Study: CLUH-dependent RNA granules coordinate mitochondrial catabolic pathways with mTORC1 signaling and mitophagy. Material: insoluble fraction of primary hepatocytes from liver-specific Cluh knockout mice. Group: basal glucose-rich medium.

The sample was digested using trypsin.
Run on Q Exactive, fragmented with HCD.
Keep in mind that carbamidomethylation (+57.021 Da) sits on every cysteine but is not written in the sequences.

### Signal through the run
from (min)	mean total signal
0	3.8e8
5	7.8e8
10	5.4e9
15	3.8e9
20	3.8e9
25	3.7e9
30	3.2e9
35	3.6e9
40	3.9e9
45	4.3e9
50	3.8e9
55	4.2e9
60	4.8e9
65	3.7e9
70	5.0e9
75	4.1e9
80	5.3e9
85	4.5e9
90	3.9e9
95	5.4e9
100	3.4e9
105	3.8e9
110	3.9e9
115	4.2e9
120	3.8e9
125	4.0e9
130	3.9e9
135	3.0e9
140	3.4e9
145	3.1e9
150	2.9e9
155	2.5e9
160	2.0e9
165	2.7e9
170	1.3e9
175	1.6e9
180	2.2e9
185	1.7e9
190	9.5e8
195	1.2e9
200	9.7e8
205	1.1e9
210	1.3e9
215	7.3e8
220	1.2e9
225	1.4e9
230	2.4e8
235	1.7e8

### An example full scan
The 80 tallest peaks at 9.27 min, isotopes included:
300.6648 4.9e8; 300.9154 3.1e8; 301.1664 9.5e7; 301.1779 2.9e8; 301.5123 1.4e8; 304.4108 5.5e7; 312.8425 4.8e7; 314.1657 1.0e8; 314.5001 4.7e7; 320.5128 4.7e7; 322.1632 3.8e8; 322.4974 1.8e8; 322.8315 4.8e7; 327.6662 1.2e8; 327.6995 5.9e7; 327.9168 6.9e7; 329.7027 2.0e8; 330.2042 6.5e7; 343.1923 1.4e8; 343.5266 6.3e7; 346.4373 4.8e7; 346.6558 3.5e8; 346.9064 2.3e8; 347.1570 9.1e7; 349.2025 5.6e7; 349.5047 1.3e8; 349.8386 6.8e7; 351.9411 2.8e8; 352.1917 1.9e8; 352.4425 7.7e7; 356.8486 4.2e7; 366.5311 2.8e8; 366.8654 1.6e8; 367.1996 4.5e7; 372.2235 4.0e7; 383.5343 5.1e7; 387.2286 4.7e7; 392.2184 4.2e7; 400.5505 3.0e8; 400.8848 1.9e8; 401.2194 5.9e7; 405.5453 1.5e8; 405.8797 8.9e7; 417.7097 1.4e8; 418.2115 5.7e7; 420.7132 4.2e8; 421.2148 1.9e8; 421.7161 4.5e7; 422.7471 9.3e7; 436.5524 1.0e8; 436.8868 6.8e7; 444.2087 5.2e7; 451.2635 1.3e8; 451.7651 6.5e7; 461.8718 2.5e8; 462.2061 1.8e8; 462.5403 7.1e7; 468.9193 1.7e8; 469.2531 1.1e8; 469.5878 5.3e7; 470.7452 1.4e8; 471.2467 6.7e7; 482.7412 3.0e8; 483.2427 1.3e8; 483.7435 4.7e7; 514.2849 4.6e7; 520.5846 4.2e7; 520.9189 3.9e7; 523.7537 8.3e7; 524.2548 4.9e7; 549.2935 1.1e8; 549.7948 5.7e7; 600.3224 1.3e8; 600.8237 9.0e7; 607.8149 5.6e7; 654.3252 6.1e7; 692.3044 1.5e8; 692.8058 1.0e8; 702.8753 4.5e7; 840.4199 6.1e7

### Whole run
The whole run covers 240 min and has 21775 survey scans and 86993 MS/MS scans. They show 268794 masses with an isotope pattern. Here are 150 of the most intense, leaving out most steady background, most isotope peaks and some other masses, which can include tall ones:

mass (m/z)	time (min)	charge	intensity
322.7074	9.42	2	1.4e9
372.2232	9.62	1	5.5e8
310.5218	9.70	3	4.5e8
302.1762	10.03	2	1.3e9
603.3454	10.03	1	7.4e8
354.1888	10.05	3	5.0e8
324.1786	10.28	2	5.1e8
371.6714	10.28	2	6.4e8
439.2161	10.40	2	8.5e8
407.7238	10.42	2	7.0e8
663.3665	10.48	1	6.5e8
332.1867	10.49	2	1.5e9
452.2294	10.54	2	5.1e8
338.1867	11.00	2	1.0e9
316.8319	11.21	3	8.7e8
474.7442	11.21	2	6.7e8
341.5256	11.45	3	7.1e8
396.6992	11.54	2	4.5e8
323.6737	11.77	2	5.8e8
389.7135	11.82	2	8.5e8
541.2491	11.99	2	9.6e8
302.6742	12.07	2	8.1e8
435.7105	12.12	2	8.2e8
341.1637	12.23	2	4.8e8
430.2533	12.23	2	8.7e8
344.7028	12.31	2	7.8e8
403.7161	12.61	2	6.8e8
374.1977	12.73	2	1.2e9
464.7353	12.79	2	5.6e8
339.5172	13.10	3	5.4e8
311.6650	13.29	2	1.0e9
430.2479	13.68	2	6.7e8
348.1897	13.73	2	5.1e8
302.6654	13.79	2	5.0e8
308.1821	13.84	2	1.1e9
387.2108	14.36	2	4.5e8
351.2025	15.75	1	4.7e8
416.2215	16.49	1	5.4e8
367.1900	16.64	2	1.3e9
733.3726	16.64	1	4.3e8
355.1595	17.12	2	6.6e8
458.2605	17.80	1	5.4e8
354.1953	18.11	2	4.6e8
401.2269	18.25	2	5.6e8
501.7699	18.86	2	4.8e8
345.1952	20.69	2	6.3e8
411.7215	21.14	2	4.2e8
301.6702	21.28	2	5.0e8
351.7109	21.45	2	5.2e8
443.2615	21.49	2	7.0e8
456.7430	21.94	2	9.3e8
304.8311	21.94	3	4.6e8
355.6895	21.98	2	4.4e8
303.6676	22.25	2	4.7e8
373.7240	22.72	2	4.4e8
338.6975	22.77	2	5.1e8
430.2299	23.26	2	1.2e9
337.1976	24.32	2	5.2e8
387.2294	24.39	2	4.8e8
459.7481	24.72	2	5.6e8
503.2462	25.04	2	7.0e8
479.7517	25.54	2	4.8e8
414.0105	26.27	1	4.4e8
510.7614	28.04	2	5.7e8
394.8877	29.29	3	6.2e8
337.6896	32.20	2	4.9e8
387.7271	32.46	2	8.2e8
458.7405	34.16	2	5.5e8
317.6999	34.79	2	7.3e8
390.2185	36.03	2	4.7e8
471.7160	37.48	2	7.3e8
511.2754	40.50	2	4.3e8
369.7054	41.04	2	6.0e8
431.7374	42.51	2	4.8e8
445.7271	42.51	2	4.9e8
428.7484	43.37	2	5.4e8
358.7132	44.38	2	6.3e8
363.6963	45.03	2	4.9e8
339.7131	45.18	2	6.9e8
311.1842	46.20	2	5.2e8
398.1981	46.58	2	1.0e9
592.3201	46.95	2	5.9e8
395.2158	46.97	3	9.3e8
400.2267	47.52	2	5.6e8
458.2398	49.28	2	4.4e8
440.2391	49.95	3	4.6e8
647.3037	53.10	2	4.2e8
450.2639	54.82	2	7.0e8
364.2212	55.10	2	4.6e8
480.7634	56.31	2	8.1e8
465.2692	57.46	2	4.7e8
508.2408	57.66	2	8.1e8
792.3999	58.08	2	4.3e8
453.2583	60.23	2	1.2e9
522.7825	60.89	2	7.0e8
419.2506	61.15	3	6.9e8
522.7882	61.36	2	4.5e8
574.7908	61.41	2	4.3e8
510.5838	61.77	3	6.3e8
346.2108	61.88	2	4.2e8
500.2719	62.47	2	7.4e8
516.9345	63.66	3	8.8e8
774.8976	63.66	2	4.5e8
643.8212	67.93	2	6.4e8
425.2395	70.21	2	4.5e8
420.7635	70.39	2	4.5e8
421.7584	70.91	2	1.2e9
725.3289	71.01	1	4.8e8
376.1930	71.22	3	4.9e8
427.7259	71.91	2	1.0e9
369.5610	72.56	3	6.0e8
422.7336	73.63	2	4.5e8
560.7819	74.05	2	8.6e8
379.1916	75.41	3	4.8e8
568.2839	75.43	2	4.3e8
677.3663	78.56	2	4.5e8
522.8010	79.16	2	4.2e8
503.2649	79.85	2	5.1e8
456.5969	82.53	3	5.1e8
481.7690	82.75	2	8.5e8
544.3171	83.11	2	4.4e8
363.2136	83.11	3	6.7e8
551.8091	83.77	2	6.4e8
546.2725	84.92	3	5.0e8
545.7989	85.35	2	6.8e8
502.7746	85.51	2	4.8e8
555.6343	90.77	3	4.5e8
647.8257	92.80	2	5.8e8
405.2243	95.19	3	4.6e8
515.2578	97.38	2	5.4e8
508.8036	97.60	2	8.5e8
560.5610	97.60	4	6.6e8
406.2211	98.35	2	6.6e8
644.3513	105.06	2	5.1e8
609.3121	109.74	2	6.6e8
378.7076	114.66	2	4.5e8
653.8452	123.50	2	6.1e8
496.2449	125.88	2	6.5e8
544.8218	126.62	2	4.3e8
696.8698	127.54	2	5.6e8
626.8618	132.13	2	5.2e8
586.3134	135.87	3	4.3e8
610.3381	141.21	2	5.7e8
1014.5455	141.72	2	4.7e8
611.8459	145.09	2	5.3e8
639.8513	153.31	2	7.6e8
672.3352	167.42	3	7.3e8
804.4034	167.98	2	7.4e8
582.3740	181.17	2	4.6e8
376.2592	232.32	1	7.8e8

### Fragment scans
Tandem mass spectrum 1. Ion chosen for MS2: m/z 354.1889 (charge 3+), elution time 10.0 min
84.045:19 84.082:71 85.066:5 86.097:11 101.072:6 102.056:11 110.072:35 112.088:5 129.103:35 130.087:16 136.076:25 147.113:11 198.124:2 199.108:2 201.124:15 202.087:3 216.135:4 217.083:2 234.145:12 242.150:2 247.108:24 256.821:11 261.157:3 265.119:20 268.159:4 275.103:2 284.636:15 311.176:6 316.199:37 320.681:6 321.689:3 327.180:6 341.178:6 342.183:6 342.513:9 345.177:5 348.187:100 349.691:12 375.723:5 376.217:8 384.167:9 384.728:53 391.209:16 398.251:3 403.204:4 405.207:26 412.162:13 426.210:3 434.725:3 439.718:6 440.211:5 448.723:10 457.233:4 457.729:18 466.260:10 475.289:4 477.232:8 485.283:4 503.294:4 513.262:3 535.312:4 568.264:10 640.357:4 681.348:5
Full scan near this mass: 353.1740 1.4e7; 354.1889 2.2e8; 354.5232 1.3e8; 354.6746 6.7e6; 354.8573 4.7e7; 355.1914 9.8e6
Peptide: EYHRLQSK
Certainty: 99%
Source protein: Argininosuccinate synthase (Ass1, P16460)
Peak labels: 348.187 is prec-H2O+++, 84.082 is Imm-K-NH3, 384.728 is y6++, 316.199 is y5++, 129.103 is y1-H2O, 110.072 is Imm-H, 405.207 is b6-H2O++, 136.076 is Imm-Y, 265.119 is a2, 84.045 is Imm-E-H2O, 457.729 is b7++, 130.087 is y1-NH3, 284.636 is b4-H2O++, 412.162 is b3-H2O, 234.145 is y2, 256.821 is y6+++, 147.113 is y1, 102.056 is a1, 86.097 is Imm-L/I, 448.723 is b7-H2O++, 568.264 is b4-H2O, 466.260 is y7++, 376.217 is y6-NH3++, 311.176 is y7+++, 341.178 is b5-H2O++, 101.072 is Imm-Q, 112.088 is Imm-R-NH3, 375.723 is y6-H2O++, 681.348 is b5-H2O, 345.177 is y3-NH3, 216.135 is y2-H2O, 475.289 is y4, 457.233 is YHR internal, 535.312 is HRLQ internal, 485.283 is RLQS internal, 398.251 is RLQ internal, 242.150 is LQ internal, 275.103 is b2-H2O

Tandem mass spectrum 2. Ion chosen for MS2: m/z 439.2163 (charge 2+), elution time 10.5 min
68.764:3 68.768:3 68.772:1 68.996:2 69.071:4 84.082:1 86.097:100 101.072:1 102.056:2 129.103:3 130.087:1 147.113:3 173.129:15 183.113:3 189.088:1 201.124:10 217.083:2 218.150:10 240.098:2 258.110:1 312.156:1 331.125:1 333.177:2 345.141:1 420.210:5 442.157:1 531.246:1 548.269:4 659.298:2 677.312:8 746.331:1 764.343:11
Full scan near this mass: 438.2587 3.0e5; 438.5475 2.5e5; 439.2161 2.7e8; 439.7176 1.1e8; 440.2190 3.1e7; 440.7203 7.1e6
Peptide: ISEQSDAK
Certainty: 99%
Source protein: ATP synthase F(1) complex subunit alpha, mitochondrial (Atp5f1a, Q03265)
Peak labels: 86.097 is Imm-L/I, 173.129 is a2, 764.343 is y7, 201.124 is b2, 218.150 is y2, 677.312 is y6, 420.210 is y4, 548.269 is y5, 147.113 is y1, 183.113 is b2-H2O, 129.103 is y1-H2O, 333.177 is y3, 240.098 is EQ-H2O internal, 217.083 is SE internal, 102.056 is Imm-E, 659.298 is y6-H2O, 84.082 is Imm-K-NH3, 531.246 is y5-NH3, 312.156 is b3-H2O, 345.141 is SEQ internal, 331.125 is QSD internal, 258.110 is EQ internal, 746.331 is y7-H2O, 189.088 is SE-CO internal, 101.072 is Imm-Q, 130.087 is y1-NH3

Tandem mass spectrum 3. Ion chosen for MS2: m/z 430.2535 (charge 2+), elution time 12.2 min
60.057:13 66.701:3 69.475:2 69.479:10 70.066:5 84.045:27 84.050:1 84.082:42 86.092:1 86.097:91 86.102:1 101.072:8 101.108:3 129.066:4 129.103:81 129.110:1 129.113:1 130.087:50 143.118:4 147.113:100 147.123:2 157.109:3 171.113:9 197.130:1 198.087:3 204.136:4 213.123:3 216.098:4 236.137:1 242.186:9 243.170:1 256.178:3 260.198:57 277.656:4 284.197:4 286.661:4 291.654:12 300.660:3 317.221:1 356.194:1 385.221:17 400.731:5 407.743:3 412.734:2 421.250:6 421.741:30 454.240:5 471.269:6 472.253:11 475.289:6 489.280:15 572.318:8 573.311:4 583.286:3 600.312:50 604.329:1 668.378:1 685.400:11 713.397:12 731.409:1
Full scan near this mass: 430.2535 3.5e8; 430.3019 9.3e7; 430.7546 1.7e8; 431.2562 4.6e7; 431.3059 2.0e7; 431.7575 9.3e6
Peptide: RVESQLK
Certainty: 98%
Source protein: Aspartate aminotransferase, mitochondrial (Got2, P05202)
Peak labels: 147.113 is y1, 86.097 is Imm-L/I, 129.103 is y1-H2O, 260.198 is y2, 600.312 is b5, 130.087 is y1-NH3, 84.082 is Imm-K-NH3, 421.741 is prec-NH3++, 84.045 is Imm-E-H2O, 385.221 is b3, 291.654 is b5-H2O++, 713.397 is b6, 685.400 is a6, 472.253 is b4, 242.186 is y2-H2O, 101.072 is Imm-Q, 572.318 is a5, 475.289 is y4, 421.250 is prec-H2O++, 454.240 is b4-H2O, 216.098 is SQ internal, 198.087 is SQ-H2O internal, 101.108 is Imm-K, 300.660 is b5++, 583.286 is b5-NH3, 256.178 is b2, 243.170 is y2-NH3, 604.329 is y5, 129.113 is a1

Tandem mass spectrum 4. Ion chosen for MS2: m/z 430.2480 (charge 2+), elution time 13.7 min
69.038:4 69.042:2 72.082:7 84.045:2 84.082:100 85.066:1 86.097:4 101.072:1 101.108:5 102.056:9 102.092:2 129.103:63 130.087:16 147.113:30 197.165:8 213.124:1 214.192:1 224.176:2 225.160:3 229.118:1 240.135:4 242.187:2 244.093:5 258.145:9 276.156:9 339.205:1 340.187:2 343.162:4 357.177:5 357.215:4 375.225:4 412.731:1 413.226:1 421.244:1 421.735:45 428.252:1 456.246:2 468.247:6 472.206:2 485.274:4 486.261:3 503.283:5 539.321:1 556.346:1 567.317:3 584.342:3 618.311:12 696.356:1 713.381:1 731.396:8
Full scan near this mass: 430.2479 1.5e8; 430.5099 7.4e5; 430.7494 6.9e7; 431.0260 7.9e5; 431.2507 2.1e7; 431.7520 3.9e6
Peptide: KLDQVEK
Certainty: 99%
Source protein: ATP synthase peripheral stalk subunit OSCP, mitochondrial (Atp5po, Q9DB20)
Peak labels: 84.082 is Imm-K-NH3, 129.103 is y1-H2O, 421.735 is prec-NH3++, 147.113 is y1, 130.087 is y1-NH3, 618.311 is y5, 276.156 is y2, 102.056 is Imm-E, 258.145 is y2-H2O, 731.396 is y6, 72.082 is Imm-V, 468.247 is b4-NH3, 357.177 is LDQ internal, 503.283 is y4, 244.093 is DQ internal, 101.108 is a1, 357.215 is b3, 343.162 is DQV internal, 86.097 is Imm-L/I, 375.225 is y3, 485.274 is b4, 584.342 is b5, 225.160 is b2-NH3, 486.261 is y4-NH3, 567.317 is b5-NH3, 84.045 is Imm-E-H2O, 456.246 is LDQV internal, 340.187 is b3-NH3, 242.187 is b2, 472.206 is DQVE internal, 224.176 is b2-H2O, 101.072 is Imm-Q, 556.346 is a5, 421.244 is prec-H2O++, 229.118 is LD internal, 713.381 is b6, 696.356 is b6-NH3, 339.205 is b3-H2O, 214.192 is a2

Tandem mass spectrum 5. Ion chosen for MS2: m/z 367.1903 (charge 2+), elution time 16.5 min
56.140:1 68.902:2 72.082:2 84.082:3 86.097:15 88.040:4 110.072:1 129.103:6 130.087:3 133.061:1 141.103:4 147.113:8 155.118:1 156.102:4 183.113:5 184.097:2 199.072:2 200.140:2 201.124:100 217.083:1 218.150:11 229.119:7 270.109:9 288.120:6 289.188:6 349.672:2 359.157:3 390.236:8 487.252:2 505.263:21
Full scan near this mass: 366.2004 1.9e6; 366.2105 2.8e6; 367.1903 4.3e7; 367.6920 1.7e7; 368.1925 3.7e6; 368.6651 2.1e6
Peptide: DIDTAAK
Certainty: 99%
Source protein: ATP synthase F(0) complex subunit C1, mitochondrial (Atp5mc1, Q9CR84) (or a close relative)
Peak labels: 201.124 is a2, 505.263 is y5, 86.097 is Imm-L/I, 218.150 is y2, 270.109 is DTA-H2O internal, 147.113 is y1, 390.236 is y4, 229.119 is b2, 288.120 is DTA internal, 129.103 is y1-H2O, 289.188 is y3, 88.040 is a1, 84.082 is Imm-K-NH3, 359.157 is DTAA internal, 130.087 is y1-NH3, 487.252 is y5-H2O, 200.140 is y2-H2O, 199.072 is DT-H2O internal, 217.083 is DT internal

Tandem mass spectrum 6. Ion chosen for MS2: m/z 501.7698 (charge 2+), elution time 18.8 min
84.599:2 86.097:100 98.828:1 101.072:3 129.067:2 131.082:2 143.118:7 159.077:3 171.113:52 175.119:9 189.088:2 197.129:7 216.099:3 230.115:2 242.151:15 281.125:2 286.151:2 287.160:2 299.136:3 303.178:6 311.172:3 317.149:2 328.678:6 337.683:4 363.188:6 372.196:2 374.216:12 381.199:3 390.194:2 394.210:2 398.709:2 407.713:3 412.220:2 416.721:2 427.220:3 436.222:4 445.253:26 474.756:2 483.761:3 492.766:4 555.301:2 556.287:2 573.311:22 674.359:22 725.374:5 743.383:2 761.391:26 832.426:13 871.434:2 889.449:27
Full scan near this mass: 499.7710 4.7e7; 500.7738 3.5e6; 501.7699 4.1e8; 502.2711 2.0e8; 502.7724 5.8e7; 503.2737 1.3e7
Peptide: IGASTQAAQR
Certainty: 99%
Source protein: Carboxylesterase 1D (Ces1d, Q8VCT4)
Peak labels: 86.097 is Imm-L/I, 171.113 is b2, 889.449 is y9, 761.391 is y7, 445.253 is y4, 573.311 is y5, 674.359 is y6, 242.151 is b3, 832.426 is y8, 374.216 is y3, 175.119 is y1, 143.118 is a2, 303.178 is y2, 328.678 is y6-H2O++, 492.766 is prec-H2O++, 337.683 is y6++, 436.222 is y9-H2O++, 159.077 is AS internal, 299.136 is STQ-H2O internal, 381.199 is y7++, 101.072 is Imm-Q, 216.099 is GAS internal, 311.172 is b4-H2O, 407.713 is y8-H2O++, 556.287 is y5-NH3, 372.196 is y7-H2O++, 416.721 is y8++, 871.434 is y9-H2O, 189.088 is ST internal, 129.067 is GA internal, 230.115 is TQ internal, 131.082 is AS-CO internal, 287.160 is y5++, 317.149 is STQ internal, 286.151 is y2-NH3, 743.383 is y7-H2O, 412.220 is b5-H2O

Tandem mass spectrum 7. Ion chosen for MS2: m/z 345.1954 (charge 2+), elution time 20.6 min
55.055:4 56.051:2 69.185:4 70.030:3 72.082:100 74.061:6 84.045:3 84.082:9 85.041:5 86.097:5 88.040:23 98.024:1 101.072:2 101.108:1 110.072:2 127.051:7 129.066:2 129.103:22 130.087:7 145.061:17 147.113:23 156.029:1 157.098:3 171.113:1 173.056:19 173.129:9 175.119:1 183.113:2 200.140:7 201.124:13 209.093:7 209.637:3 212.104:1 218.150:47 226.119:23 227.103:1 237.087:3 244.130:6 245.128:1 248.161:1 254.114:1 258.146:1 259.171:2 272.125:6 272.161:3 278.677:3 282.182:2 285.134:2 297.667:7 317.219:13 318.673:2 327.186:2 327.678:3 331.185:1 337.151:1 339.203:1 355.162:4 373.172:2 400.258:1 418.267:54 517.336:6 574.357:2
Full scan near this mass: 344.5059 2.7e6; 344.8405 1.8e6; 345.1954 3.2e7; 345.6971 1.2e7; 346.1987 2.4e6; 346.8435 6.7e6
Peptide: DGVTVAK
Certainty: 99%
Source protein: 60 kDa heat shock protein, mitochondrial (Hspd1, P63038)
Peak labels: 72.082 is Imm-V, 418.267 is y4, 218.150 is y2, 88.040 is a1, 147.113 is y1, 129.103 is y1-H2O, 173.056 is b2, 145.061 is a2, 317.219 is y3, 201.124 is y2-NH3, 84.082 is Imm-K-NH3, 200.140 is y2-H2O, 130.087 is y1-NH3, 74.061 is Imm-T, 244.130 is a3, 272.125 is b3, 517.336 is y5, 355.162 is b4-H2O, 157.098 is GV internal, 272.161 is TVA internal, 278.677 is y6-H2O++, 209.637 is y4++, 574.357 is y6, 259.171 is y5++, 373.172 is b4, 258.146 is GVT internal, 400.258 is y4-H2O, 254.114 is b3-H2O, 101.108 is Imm-K, 171.113 is VA internal

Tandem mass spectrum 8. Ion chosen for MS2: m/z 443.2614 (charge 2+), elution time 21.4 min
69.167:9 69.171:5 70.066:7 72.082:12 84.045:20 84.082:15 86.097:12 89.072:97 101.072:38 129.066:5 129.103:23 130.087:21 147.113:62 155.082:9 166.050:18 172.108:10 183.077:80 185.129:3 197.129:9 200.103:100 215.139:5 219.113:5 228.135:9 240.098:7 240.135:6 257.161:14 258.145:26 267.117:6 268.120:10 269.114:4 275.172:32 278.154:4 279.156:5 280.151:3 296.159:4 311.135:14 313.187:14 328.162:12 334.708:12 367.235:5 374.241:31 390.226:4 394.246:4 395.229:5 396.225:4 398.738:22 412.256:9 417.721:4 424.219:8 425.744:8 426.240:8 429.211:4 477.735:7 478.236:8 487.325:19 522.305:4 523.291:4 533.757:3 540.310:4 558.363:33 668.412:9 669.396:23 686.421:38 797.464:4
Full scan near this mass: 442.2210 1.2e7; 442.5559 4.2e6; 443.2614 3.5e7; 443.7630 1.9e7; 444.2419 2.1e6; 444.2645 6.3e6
Peptide: AQQALVQK
Certainty: 99%
Source protein: ATP synthase peripheral stalk subunit b, mitochondrial (Atp5pb, Q9CQQ7)
Peak labels: 200.103 is b2, 183.077 is b2-NH3, 147.113 is y1, 686.421 is y6, 101.072 is Imm-Q, 558.363 is y5, 275.172 is y2, 374.241 is y3, 258.145 is y2-NH3, 669.396 is y6-NH3, 129.103 is y1-H2O, 130.087 is y1-NH3, 84.045 is Imm-Q-NH3, 487.325 is y4, 84.082 is Imm-K-NH3, 257.161 is y2-H2O, 311.135 is b3-NH3, 313.187 is QAL internal, 72.082 is Imm-V, 328.162 is b3, 86.097 is Imm-L/I, 172.108 is a2, 412.256 is QALV internal, 228.135 is VQ internal, 185.129 is AL internal

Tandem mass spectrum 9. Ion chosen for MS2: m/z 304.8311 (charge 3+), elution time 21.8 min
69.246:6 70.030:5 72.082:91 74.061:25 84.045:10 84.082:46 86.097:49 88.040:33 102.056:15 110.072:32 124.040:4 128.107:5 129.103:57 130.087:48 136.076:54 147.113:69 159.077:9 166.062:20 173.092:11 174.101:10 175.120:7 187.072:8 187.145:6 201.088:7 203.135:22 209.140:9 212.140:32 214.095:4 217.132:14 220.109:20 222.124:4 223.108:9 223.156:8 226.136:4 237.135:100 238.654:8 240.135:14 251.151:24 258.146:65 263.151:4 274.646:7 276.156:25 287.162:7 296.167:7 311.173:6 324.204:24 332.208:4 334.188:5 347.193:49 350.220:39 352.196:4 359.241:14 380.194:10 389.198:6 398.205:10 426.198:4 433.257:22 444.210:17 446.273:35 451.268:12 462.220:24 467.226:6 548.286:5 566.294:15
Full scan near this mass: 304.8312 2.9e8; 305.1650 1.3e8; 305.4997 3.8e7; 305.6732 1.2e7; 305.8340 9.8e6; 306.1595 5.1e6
Peptide: VHLTDAEK
Certainty: 99%
Source protein: Hemoglobin subunit beta-1 (Hbb-b1, P02088) (or a close relative)
Peak labels: 237.135 is b2, 72.082 is Imm-V, 147.113 is y1, 258.146 is y2-H2O, 129.103 is y1-H2O, 347.193 is y3, 86.097 is Imm-L/I, 130.087 is y1-NH3, 84.082 is Imm-K-NH3, 350.220 is b3, 88.040 is Imm-D, 110.072 is Imm-H, 276.156 is y2, 74.061 is y1++, 462.220 is y4, 251.151 is HL internal, 433.257 is b4-H2O, 444.210 is y4-H2O, 102.056 is Imm-E, 566.294 is b5, 217.132 is b4-H2O++, 451.268 is b4, 173.092 is AE-CO internal, 174.101 is y3++, 84.045 is Imm-E-H2O, 398.205 is y7-H2O++, 209.140 is a2, 159.077 is DA-CO internal, 187.072 is DA internal, 223.156 is HL-CO internal, 201.088 is AE internal, 274.646 is b5-H2O++, 467.226 is HLTD internal, 548.286 is b5-H2O, 226.136 is b4++, 332.208 is b3-H2O

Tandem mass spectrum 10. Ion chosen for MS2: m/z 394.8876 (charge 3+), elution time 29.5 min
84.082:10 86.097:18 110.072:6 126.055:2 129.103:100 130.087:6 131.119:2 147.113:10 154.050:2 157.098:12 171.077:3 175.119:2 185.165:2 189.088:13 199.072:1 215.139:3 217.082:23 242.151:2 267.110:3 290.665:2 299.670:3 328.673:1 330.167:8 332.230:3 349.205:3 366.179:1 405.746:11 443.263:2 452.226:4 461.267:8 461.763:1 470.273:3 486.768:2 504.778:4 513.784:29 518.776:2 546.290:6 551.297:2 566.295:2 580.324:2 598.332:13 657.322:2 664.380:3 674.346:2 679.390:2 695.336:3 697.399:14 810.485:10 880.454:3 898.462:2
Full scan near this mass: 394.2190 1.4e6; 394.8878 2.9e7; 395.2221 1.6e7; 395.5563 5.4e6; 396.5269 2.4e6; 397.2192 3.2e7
Peptide: GVSEIVHEGKK
Certainty: 99%
Source protein: Fatty acid-binding protein, liver (Fabp1, P12710)
Peak labels: 129.103 is a2, 513.784 is y9++, 217.082 is SE internal, 86.097 is Imm-L/I, 697.399 is y6, 189.088 is SE-CO internal, 598.332 is y5, 157.098 is b2, 405.746 is y7++, 810.485 is y7, 84.082 is Imm-K-NH3, 147.113 is y1, 330.167 is SEI internal, 130.087 is y1-NH3, 110.072 is Imm-H, 452.226 is HEGK internal, 504.778 is y9-H2O++, 349.205 is y6++, 299.670 is y5++, 332.230 is y3, 267.110 is HE internal, 679.390 is y6-H2O, 580.324 is y5-H2O, 290.665 is y5-H2O++, 518.776 is b10++, 443.263 is y4-H2O, 366.179 is VHE internal, 199.072 is SE-H2O internal

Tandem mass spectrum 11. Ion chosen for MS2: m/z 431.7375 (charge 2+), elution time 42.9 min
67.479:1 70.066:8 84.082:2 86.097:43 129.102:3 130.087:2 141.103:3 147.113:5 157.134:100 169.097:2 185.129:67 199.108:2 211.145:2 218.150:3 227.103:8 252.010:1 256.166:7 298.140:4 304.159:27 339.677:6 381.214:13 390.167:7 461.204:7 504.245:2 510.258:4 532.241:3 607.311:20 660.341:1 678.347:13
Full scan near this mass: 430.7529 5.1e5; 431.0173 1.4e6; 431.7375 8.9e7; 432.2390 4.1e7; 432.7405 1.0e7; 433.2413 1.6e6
Peptide: ALAPEYAK
Certainty: 99%
Source protein: Protein disulfide-isomerase (P4hb, P09103)
Peak labels: 157.134 is a2, 185.129 is b2, 86.097 is Imm-L/I, 304.159 is y5++, 607.311 is y5, 678.347 is y6, 381.214 is y3, 227.103 is PE internal, 70.066 is Imm-P, 461.204 is APEY internal, 390.167 is PEY internal, 256.166 is b3, 339.677 is y6++, 147.113 is y1, 298.140 is APE internal, 510.258 is y4, 218.150 is y2, 141.103 is AP-CO internal, 129.102 is y1-H2O, 84.082 is Imm-K-NH3, 169.097 is AP internal, 130.087 is y1-NH3, 199.108 is PE-CO internal, 660.341 is y6-H2O

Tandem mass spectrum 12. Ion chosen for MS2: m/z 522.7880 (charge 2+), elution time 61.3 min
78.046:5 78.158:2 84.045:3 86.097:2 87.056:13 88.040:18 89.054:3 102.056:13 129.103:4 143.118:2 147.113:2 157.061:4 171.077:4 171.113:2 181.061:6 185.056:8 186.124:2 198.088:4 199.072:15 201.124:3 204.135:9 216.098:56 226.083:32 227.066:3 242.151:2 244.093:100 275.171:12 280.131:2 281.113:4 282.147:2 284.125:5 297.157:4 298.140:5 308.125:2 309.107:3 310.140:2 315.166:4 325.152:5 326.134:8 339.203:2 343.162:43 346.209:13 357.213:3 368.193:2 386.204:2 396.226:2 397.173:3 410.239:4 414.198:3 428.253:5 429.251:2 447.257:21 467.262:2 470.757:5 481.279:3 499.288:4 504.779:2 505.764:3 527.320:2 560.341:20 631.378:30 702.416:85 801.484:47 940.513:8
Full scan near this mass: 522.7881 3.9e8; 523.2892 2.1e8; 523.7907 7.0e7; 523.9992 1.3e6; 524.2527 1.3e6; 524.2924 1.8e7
Peptide: NEVAALTAAGK
Certainty: 99%
Source protein: ATP synthase F(1) complex subunit gamma, mitochondrial (Atp5f1c, Q91VR2)
Peak labels: 244.093 is b2, 702.416 is y8, 216.098 is a2, 801.484 is y9, 343.162 is b3, 226.083 is b2-H2O, 631.378 is y7, 447.257 is y5, 560.341 is y6, 346.209 is y4, 87.056 is a1, 102.056 is Imm-E, 275.171 is y3, 204.135 is y2, 326.134 is b3-NH3, 325.152 is b3-H2O, 315.166 is a3, 129.103 is y1-H2O, 357.213 is AALT internal, 414.198 is b4, 227.066 is b2-NH3, 84.045 is Imm-E-H2O, 397.173 is b4-NH3, 147.113 is y1, 171.113 is VA internal, 186.124 is y2-H2O, 386.204 is a4, 429.251 is y5-H2O, 242.151 is VAA internal, 143.118 is VA-CO internal, 86.097 is Imm-L/I

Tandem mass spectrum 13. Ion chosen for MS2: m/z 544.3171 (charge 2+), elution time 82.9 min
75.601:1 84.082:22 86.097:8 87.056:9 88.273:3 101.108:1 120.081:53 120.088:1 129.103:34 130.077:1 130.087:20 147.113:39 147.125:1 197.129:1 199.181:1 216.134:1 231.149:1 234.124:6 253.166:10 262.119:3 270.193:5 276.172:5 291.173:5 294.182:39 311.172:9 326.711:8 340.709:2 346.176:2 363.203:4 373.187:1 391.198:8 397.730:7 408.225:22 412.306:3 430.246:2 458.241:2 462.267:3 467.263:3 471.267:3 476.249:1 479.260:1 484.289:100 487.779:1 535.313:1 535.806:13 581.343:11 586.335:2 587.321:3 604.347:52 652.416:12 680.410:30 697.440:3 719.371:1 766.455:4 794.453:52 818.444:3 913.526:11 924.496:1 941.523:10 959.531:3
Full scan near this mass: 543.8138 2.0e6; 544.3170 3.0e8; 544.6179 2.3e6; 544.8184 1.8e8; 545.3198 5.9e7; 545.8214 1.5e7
Peptide: LRVDPVNFK
Certainty: 99%
Source protein: Hemoglobin subunit alpha (Hba, P01942) (or a close relative)
Peak labels: 484.289 is b4, 120.081 is Imm-F, 604.347 is y5, 794.453 is b7, 147.113 is y1, 294.182 is y2, 129.103 is y1-H2O, 680.410 is b6, 84.082 is Imm-K-NH3, 408.225 is y3, 130.087 is y1-NH3, 535.806 is prec-NH3++, 652.416 is a6, 913.526 is a8, 581.343 is b5, 253.166 is b2-NH3, 941.523 is b8, 87.056 is Imm-N, 311.172 is PVN internal, 86.097 is Imm-L/I, 391.198 is y3-NH3, 397.730 is b7++, 234.124 is NF-CO internal, 276.172 is y2-H2O, 270.193 is b2, 291.173 is b5++, 766.455 is a7, 587.321 is y5-NH3, 471.267 is b8++, 818.444 is y7, 262.119 is NF internal, 467.263 is b4-NH3, 458.241 is PVNF internal, 340.709 is b6++, 535.313 is prec-H2O++, 101.108 is Imm-K, 479.260 is y8-NH3++, 924.496 is b8-NH3, 719.371 is y6, 487.779 is y8++, 197.129 is PV internal

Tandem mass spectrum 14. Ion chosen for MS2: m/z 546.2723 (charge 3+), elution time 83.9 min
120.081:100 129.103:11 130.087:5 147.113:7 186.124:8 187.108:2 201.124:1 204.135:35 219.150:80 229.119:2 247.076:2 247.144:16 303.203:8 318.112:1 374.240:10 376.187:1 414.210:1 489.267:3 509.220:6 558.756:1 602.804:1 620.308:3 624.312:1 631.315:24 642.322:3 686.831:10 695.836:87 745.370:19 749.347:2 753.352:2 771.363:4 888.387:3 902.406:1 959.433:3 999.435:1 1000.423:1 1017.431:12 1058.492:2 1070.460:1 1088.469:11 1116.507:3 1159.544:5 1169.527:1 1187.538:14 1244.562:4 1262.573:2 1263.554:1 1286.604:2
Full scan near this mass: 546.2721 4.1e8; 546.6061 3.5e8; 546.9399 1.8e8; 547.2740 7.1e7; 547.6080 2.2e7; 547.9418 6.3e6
Peptide: FVEGAREVEMDAVGK
Certainty: 99%
Source protein: Carbamoyl-phosphate synthase [ammonia], mitochondrial (Cps1, Q8C196)
Peak labels: 120.081 is Imm-F, 695.836 is y13++, 219.150 is a2, 204.135 is y2, 631.315 is y12++, 745.370 is y14++, 247.144 is b2, 129.103 is y1-H2O, 374.240 is y4, 686.831 is y13-H2O++, 303.203 is y3, 186.124 is y2-H2O, 147.113 is y1, 130.087 is y1-NH3, 620.308 is y6, 489.267 is y5, 749.347 is y7, 247.076 is MD internal, 187.108 is y2-NH3, 229.119 is VE internal, 602.804 is y11++, 201.124 is VE-CO internal, 318.112 is MDA internal, 414.210 is EGAR internal, 376.187 is b3

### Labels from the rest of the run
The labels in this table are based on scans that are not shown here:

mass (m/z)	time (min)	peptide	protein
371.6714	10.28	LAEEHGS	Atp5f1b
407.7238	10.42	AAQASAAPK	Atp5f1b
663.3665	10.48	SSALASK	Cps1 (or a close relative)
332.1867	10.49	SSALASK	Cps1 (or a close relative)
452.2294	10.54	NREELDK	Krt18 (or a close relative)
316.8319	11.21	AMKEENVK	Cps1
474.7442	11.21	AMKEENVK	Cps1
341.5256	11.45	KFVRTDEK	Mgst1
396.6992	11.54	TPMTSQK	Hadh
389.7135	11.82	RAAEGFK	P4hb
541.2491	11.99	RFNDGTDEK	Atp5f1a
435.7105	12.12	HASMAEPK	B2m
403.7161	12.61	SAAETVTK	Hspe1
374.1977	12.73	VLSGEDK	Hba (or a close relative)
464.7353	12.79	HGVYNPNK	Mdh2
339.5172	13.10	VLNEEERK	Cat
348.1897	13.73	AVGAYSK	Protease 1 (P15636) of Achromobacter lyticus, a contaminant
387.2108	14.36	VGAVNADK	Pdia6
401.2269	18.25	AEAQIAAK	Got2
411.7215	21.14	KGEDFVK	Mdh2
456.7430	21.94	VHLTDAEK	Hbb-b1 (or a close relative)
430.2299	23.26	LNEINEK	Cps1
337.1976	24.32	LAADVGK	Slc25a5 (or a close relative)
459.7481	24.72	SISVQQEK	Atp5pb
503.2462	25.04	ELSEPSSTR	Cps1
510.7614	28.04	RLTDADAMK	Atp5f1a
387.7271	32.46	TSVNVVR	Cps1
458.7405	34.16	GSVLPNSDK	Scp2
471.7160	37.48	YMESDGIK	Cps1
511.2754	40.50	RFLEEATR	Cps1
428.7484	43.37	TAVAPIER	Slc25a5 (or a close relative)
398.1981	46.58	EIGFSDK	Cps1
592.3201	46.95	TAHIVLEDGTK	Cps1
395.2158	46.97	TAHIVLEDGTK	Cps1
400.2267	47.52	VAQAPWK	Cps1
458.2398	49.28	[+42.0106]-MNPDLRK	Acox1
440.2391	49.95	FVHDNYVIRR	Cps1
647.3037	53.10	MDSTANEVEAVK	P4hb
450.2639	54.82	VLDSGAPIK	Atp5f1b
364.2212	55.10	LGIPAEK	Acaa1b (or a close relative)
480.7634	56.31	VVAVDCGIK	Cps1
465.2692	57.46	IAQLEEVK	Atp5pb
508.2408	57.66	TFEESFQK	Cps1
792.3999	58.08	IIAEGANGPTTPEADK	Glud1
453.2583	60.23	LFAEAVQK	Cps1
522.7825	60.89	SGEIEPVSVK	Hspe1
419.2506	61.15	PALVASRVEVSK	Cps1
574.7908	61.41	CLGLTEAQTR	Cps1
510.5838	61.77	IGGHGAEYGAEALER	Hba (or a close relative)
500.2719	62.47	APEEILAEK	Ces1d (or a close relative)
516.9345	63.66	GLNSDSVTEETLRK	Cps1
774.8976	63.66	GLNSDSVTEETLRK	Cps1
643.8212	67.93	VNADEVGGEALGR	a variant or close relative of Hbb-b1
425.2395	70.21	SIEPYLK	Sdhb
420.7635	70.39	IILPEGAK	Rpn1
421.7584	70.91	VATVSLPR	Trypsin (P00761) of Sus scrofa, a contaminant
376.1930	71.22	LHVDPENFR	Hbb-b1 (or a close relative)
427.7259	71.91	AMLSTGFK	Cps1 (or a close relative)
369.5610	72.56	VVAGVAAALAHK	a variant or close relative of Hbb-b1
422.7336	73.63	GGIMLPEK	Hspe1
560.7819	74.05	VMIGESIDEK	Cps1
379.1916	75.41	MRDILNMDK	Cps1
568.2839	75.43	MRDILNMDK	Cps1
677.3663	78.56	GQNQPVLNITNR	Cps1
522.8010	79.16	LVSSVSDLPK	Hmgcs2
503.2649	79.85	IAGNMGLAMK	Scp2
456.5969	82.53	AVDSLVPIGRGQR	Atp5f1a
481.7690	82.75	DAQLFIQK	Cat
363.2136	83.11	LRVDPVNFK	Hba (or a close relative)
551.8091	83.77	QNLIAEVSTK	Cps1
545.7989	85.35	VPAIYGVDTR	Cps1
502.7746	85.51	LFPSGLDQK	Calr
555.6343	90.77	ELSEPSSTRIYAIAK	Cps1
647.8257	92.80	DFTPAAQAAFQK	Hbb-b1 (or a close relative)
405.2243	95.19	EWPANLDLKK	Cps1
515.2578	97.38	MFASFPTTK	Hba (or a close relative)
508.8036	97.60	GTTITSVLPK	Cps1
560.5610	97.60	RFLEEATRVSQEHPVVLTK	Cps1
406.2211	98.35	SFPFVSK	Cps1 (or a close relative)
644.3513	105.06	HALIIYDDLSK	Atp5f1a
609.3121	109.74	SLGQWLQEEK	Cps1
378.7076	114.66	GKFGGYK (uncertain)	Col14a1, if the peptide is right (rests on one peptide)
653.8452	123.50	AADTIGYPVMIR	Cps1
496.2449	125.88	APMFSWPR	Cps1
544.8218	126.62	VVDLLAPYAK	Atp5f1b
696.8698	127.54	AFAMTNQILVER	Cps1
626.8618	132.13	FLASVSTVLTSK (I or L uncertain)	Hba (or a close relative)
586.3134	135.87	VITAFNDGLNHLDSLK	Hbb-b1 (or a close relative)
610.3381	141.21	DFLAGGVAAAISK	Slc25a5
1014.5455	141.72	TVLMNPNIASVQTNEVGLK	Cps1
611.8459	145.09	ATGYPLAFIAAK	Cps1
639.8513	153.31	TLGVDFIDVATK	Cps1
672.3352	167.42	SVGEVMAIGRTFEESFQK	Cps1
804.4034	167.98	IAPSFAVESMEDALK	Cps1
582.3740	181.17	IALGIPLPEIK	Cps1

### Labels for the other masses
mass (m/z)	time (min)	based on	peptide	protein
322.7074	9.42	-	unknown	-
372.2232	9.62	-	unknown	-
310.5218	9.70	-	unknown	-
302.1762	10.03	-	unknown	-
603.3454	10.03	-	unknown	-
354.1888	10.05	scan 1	EYHRLQSK	Ass1
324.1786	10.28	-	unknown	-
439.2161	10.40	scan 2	ISEQSDAK	Atp5f1a
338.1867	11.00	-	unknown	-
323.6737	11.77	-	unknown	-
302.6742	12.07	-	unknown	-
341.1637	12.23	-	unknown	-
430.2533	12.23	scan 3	RVESQLK	Got2
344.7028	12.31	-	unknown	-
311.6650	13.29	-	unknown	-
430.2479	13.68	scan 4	KLDQVEK	Atp5po
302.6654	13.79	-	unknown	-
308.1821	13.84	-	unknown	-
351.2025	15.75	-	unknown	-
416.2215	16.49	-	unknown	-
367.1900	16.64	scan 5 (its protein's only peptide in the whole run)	DIDTAAK	Atp5mc1 (or a close relative) (rests on one peptide)
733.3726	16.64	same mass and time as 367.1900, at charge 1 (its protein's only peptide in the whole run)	DIDTAAK	Atp5mc1 (or a close relative) (rests on one peptide)
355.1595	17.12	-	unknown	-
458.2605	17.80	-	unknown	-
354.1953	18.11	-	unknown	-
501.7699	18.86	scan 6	IGASTQAAQR	Ces1d
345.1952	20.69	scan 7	DGVTVAK	Hspd1
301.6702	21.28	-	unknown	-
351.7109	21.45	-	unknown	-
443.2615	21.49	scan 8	AQQALVQK	Atp5pb
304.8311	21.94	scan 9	VHLTDAEK	Hbb-b1 (or a close relative)
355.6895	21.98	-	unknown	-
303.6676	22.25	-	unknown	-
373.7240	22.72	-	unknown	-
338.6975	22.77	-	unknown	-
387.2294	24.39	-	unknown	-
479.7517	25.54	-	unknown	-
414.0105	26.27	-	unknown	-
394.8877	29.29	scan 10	GVSEIVHEGKK	Fabp1
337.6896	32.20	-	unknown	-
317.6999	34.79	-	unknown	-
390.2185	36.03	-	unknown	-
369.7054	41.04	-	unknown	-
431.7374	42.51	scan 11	ALAPEYAK	P4hb
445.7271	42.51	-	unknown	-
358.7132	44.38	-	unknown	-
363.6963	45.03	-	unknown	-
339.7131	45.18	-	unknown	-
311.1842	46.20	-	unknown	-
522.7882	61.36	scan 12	NEVAALTAAGK	Atp5f1c
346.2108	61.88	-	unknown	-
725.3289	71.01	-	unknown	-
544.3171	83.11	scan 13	LRVDPVNFK	Hba (or a close relative)
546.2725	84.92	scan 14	FVEGAREVEMDAVGK	Cps1
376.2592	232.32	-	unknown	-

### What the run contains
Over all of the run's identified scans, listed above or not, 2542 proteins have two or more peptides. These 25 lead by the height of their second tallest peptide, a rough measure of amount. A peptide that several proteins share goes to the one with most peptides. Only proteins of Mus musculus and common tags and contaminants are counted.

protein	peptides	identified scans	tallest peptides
Carbamoyl-phosphate synthase [ammonia], mitochondrial (Cps1, Q8C196)	418	3872	1.5e9 1.2e9 1.2e9
ATP synthase F(1) complex subunit alpha, mitochondrial (Atp5f1a, Q03265)	89	470	1.3e9 9.6e8 8.5e8
ATP synthase F(1) complex catalytic subunit beta, mitochondrial (Atp5f1b, P56480)	89	594	7.0e8 7.0e8 6.4e8
10 kDa heat shock protein, mitochondrial (Hspe1, Q64433)	22	172	7.0e8 6.8e8 6.8e8
Hemoglobin subunit alpha (Hba, P01942)	53	351	1.2e9 6.7e8 6.3e8
Hemoglobin subunit beta-1 (Hbb-b1, P02088)	37	273	9.3e8 6.4e8 6.0e8
ADP/ATP translocase 2 (Slc25a5, P51881)	37	202	7.2e8 5.7e8 5.4e8
Aspartate aminotransferase, mitochondrial (Got2, P05202)	52	211	8.7e8 5.6e8 3.3e8
ATP synthase peripheral stalk subunit b, mitochondrial (Atp5pb, Q9CQQ7)	22	74	7.0e8 5.6e8 4.7e8
Catalase (Cat, P24270)	84	380	8.5e8 5.4e8 4.2e8
Sterol carrier protein 2 (Scp2, P32020)	38	179	5.5e8 5.1e8 3.5e8
Protein disulfide-isomerase (P4hb, P09103)	79	451	8.5e8 4.8e8 4.2e8
Carboxylesterase 1D (Ces1d, Q8VCT4)	45	180	7.4e8 4.8e8 3.6e8
Calreticulin (Calr, P14211)	44	167	4.8e8 4.6e8 3.2e8
Malate dehydrogenase, mitochondrial (Mdh2, P08249)	37	204	5.6e8 4.2e8 2.8e8
Argininosuccinate synthase (Ass1, P16460)	43	169	5.0e8 4.2e8 4.0e8
Hydroxymethylglutaryl-CoA synthase, mitochondrial (Hmgcs2, P54869)	39	140	4.2e8 4.1e8 3.9e8
Succinate dehydrogenase [ubiquinone] iron-sulfur subunit, mitochondrial (Sdhb, Q9CQA3)	26	96	4.5e8 4.1e8 3.8e8
60 kDa heat shock protein, mitochondrial (Hspd1, P63038)	80	425	6.3e8 4.0e8 3.9e8
Glutamate dehydrogenase 1, mitochondrial (Glud1, P26443)	69	356	4.3e8 4.0e8 3.8e8
Peroxisomal acyl-coenzyme A oxidase 1 (Acox1, Q9R0H0)	67	185	4.4e8 3.9e8 1.6e8
ATP synthase F(1) complex subunit gamma, mitochondrial (Atp5f1c, Q91VR2)	20	170	4.5e8 3.8e8 3.4e8
Superoxide dismutase [Mn], mitochondrial (Sod2, P09671)	24	135	3.9e8 3.8e8 3.0e8
Dolichyl-diphosphooligosaccharide--protein glycosyltransferase subunit 1 (Rpn1, Q91YQ5)	51	133	4.5e8 3.8e8 3.4e8
Microsomal glutathione S-transferase 1 (Mgst1, Q91VS7)	16	98	7.1e8 3.7e8 3.0e8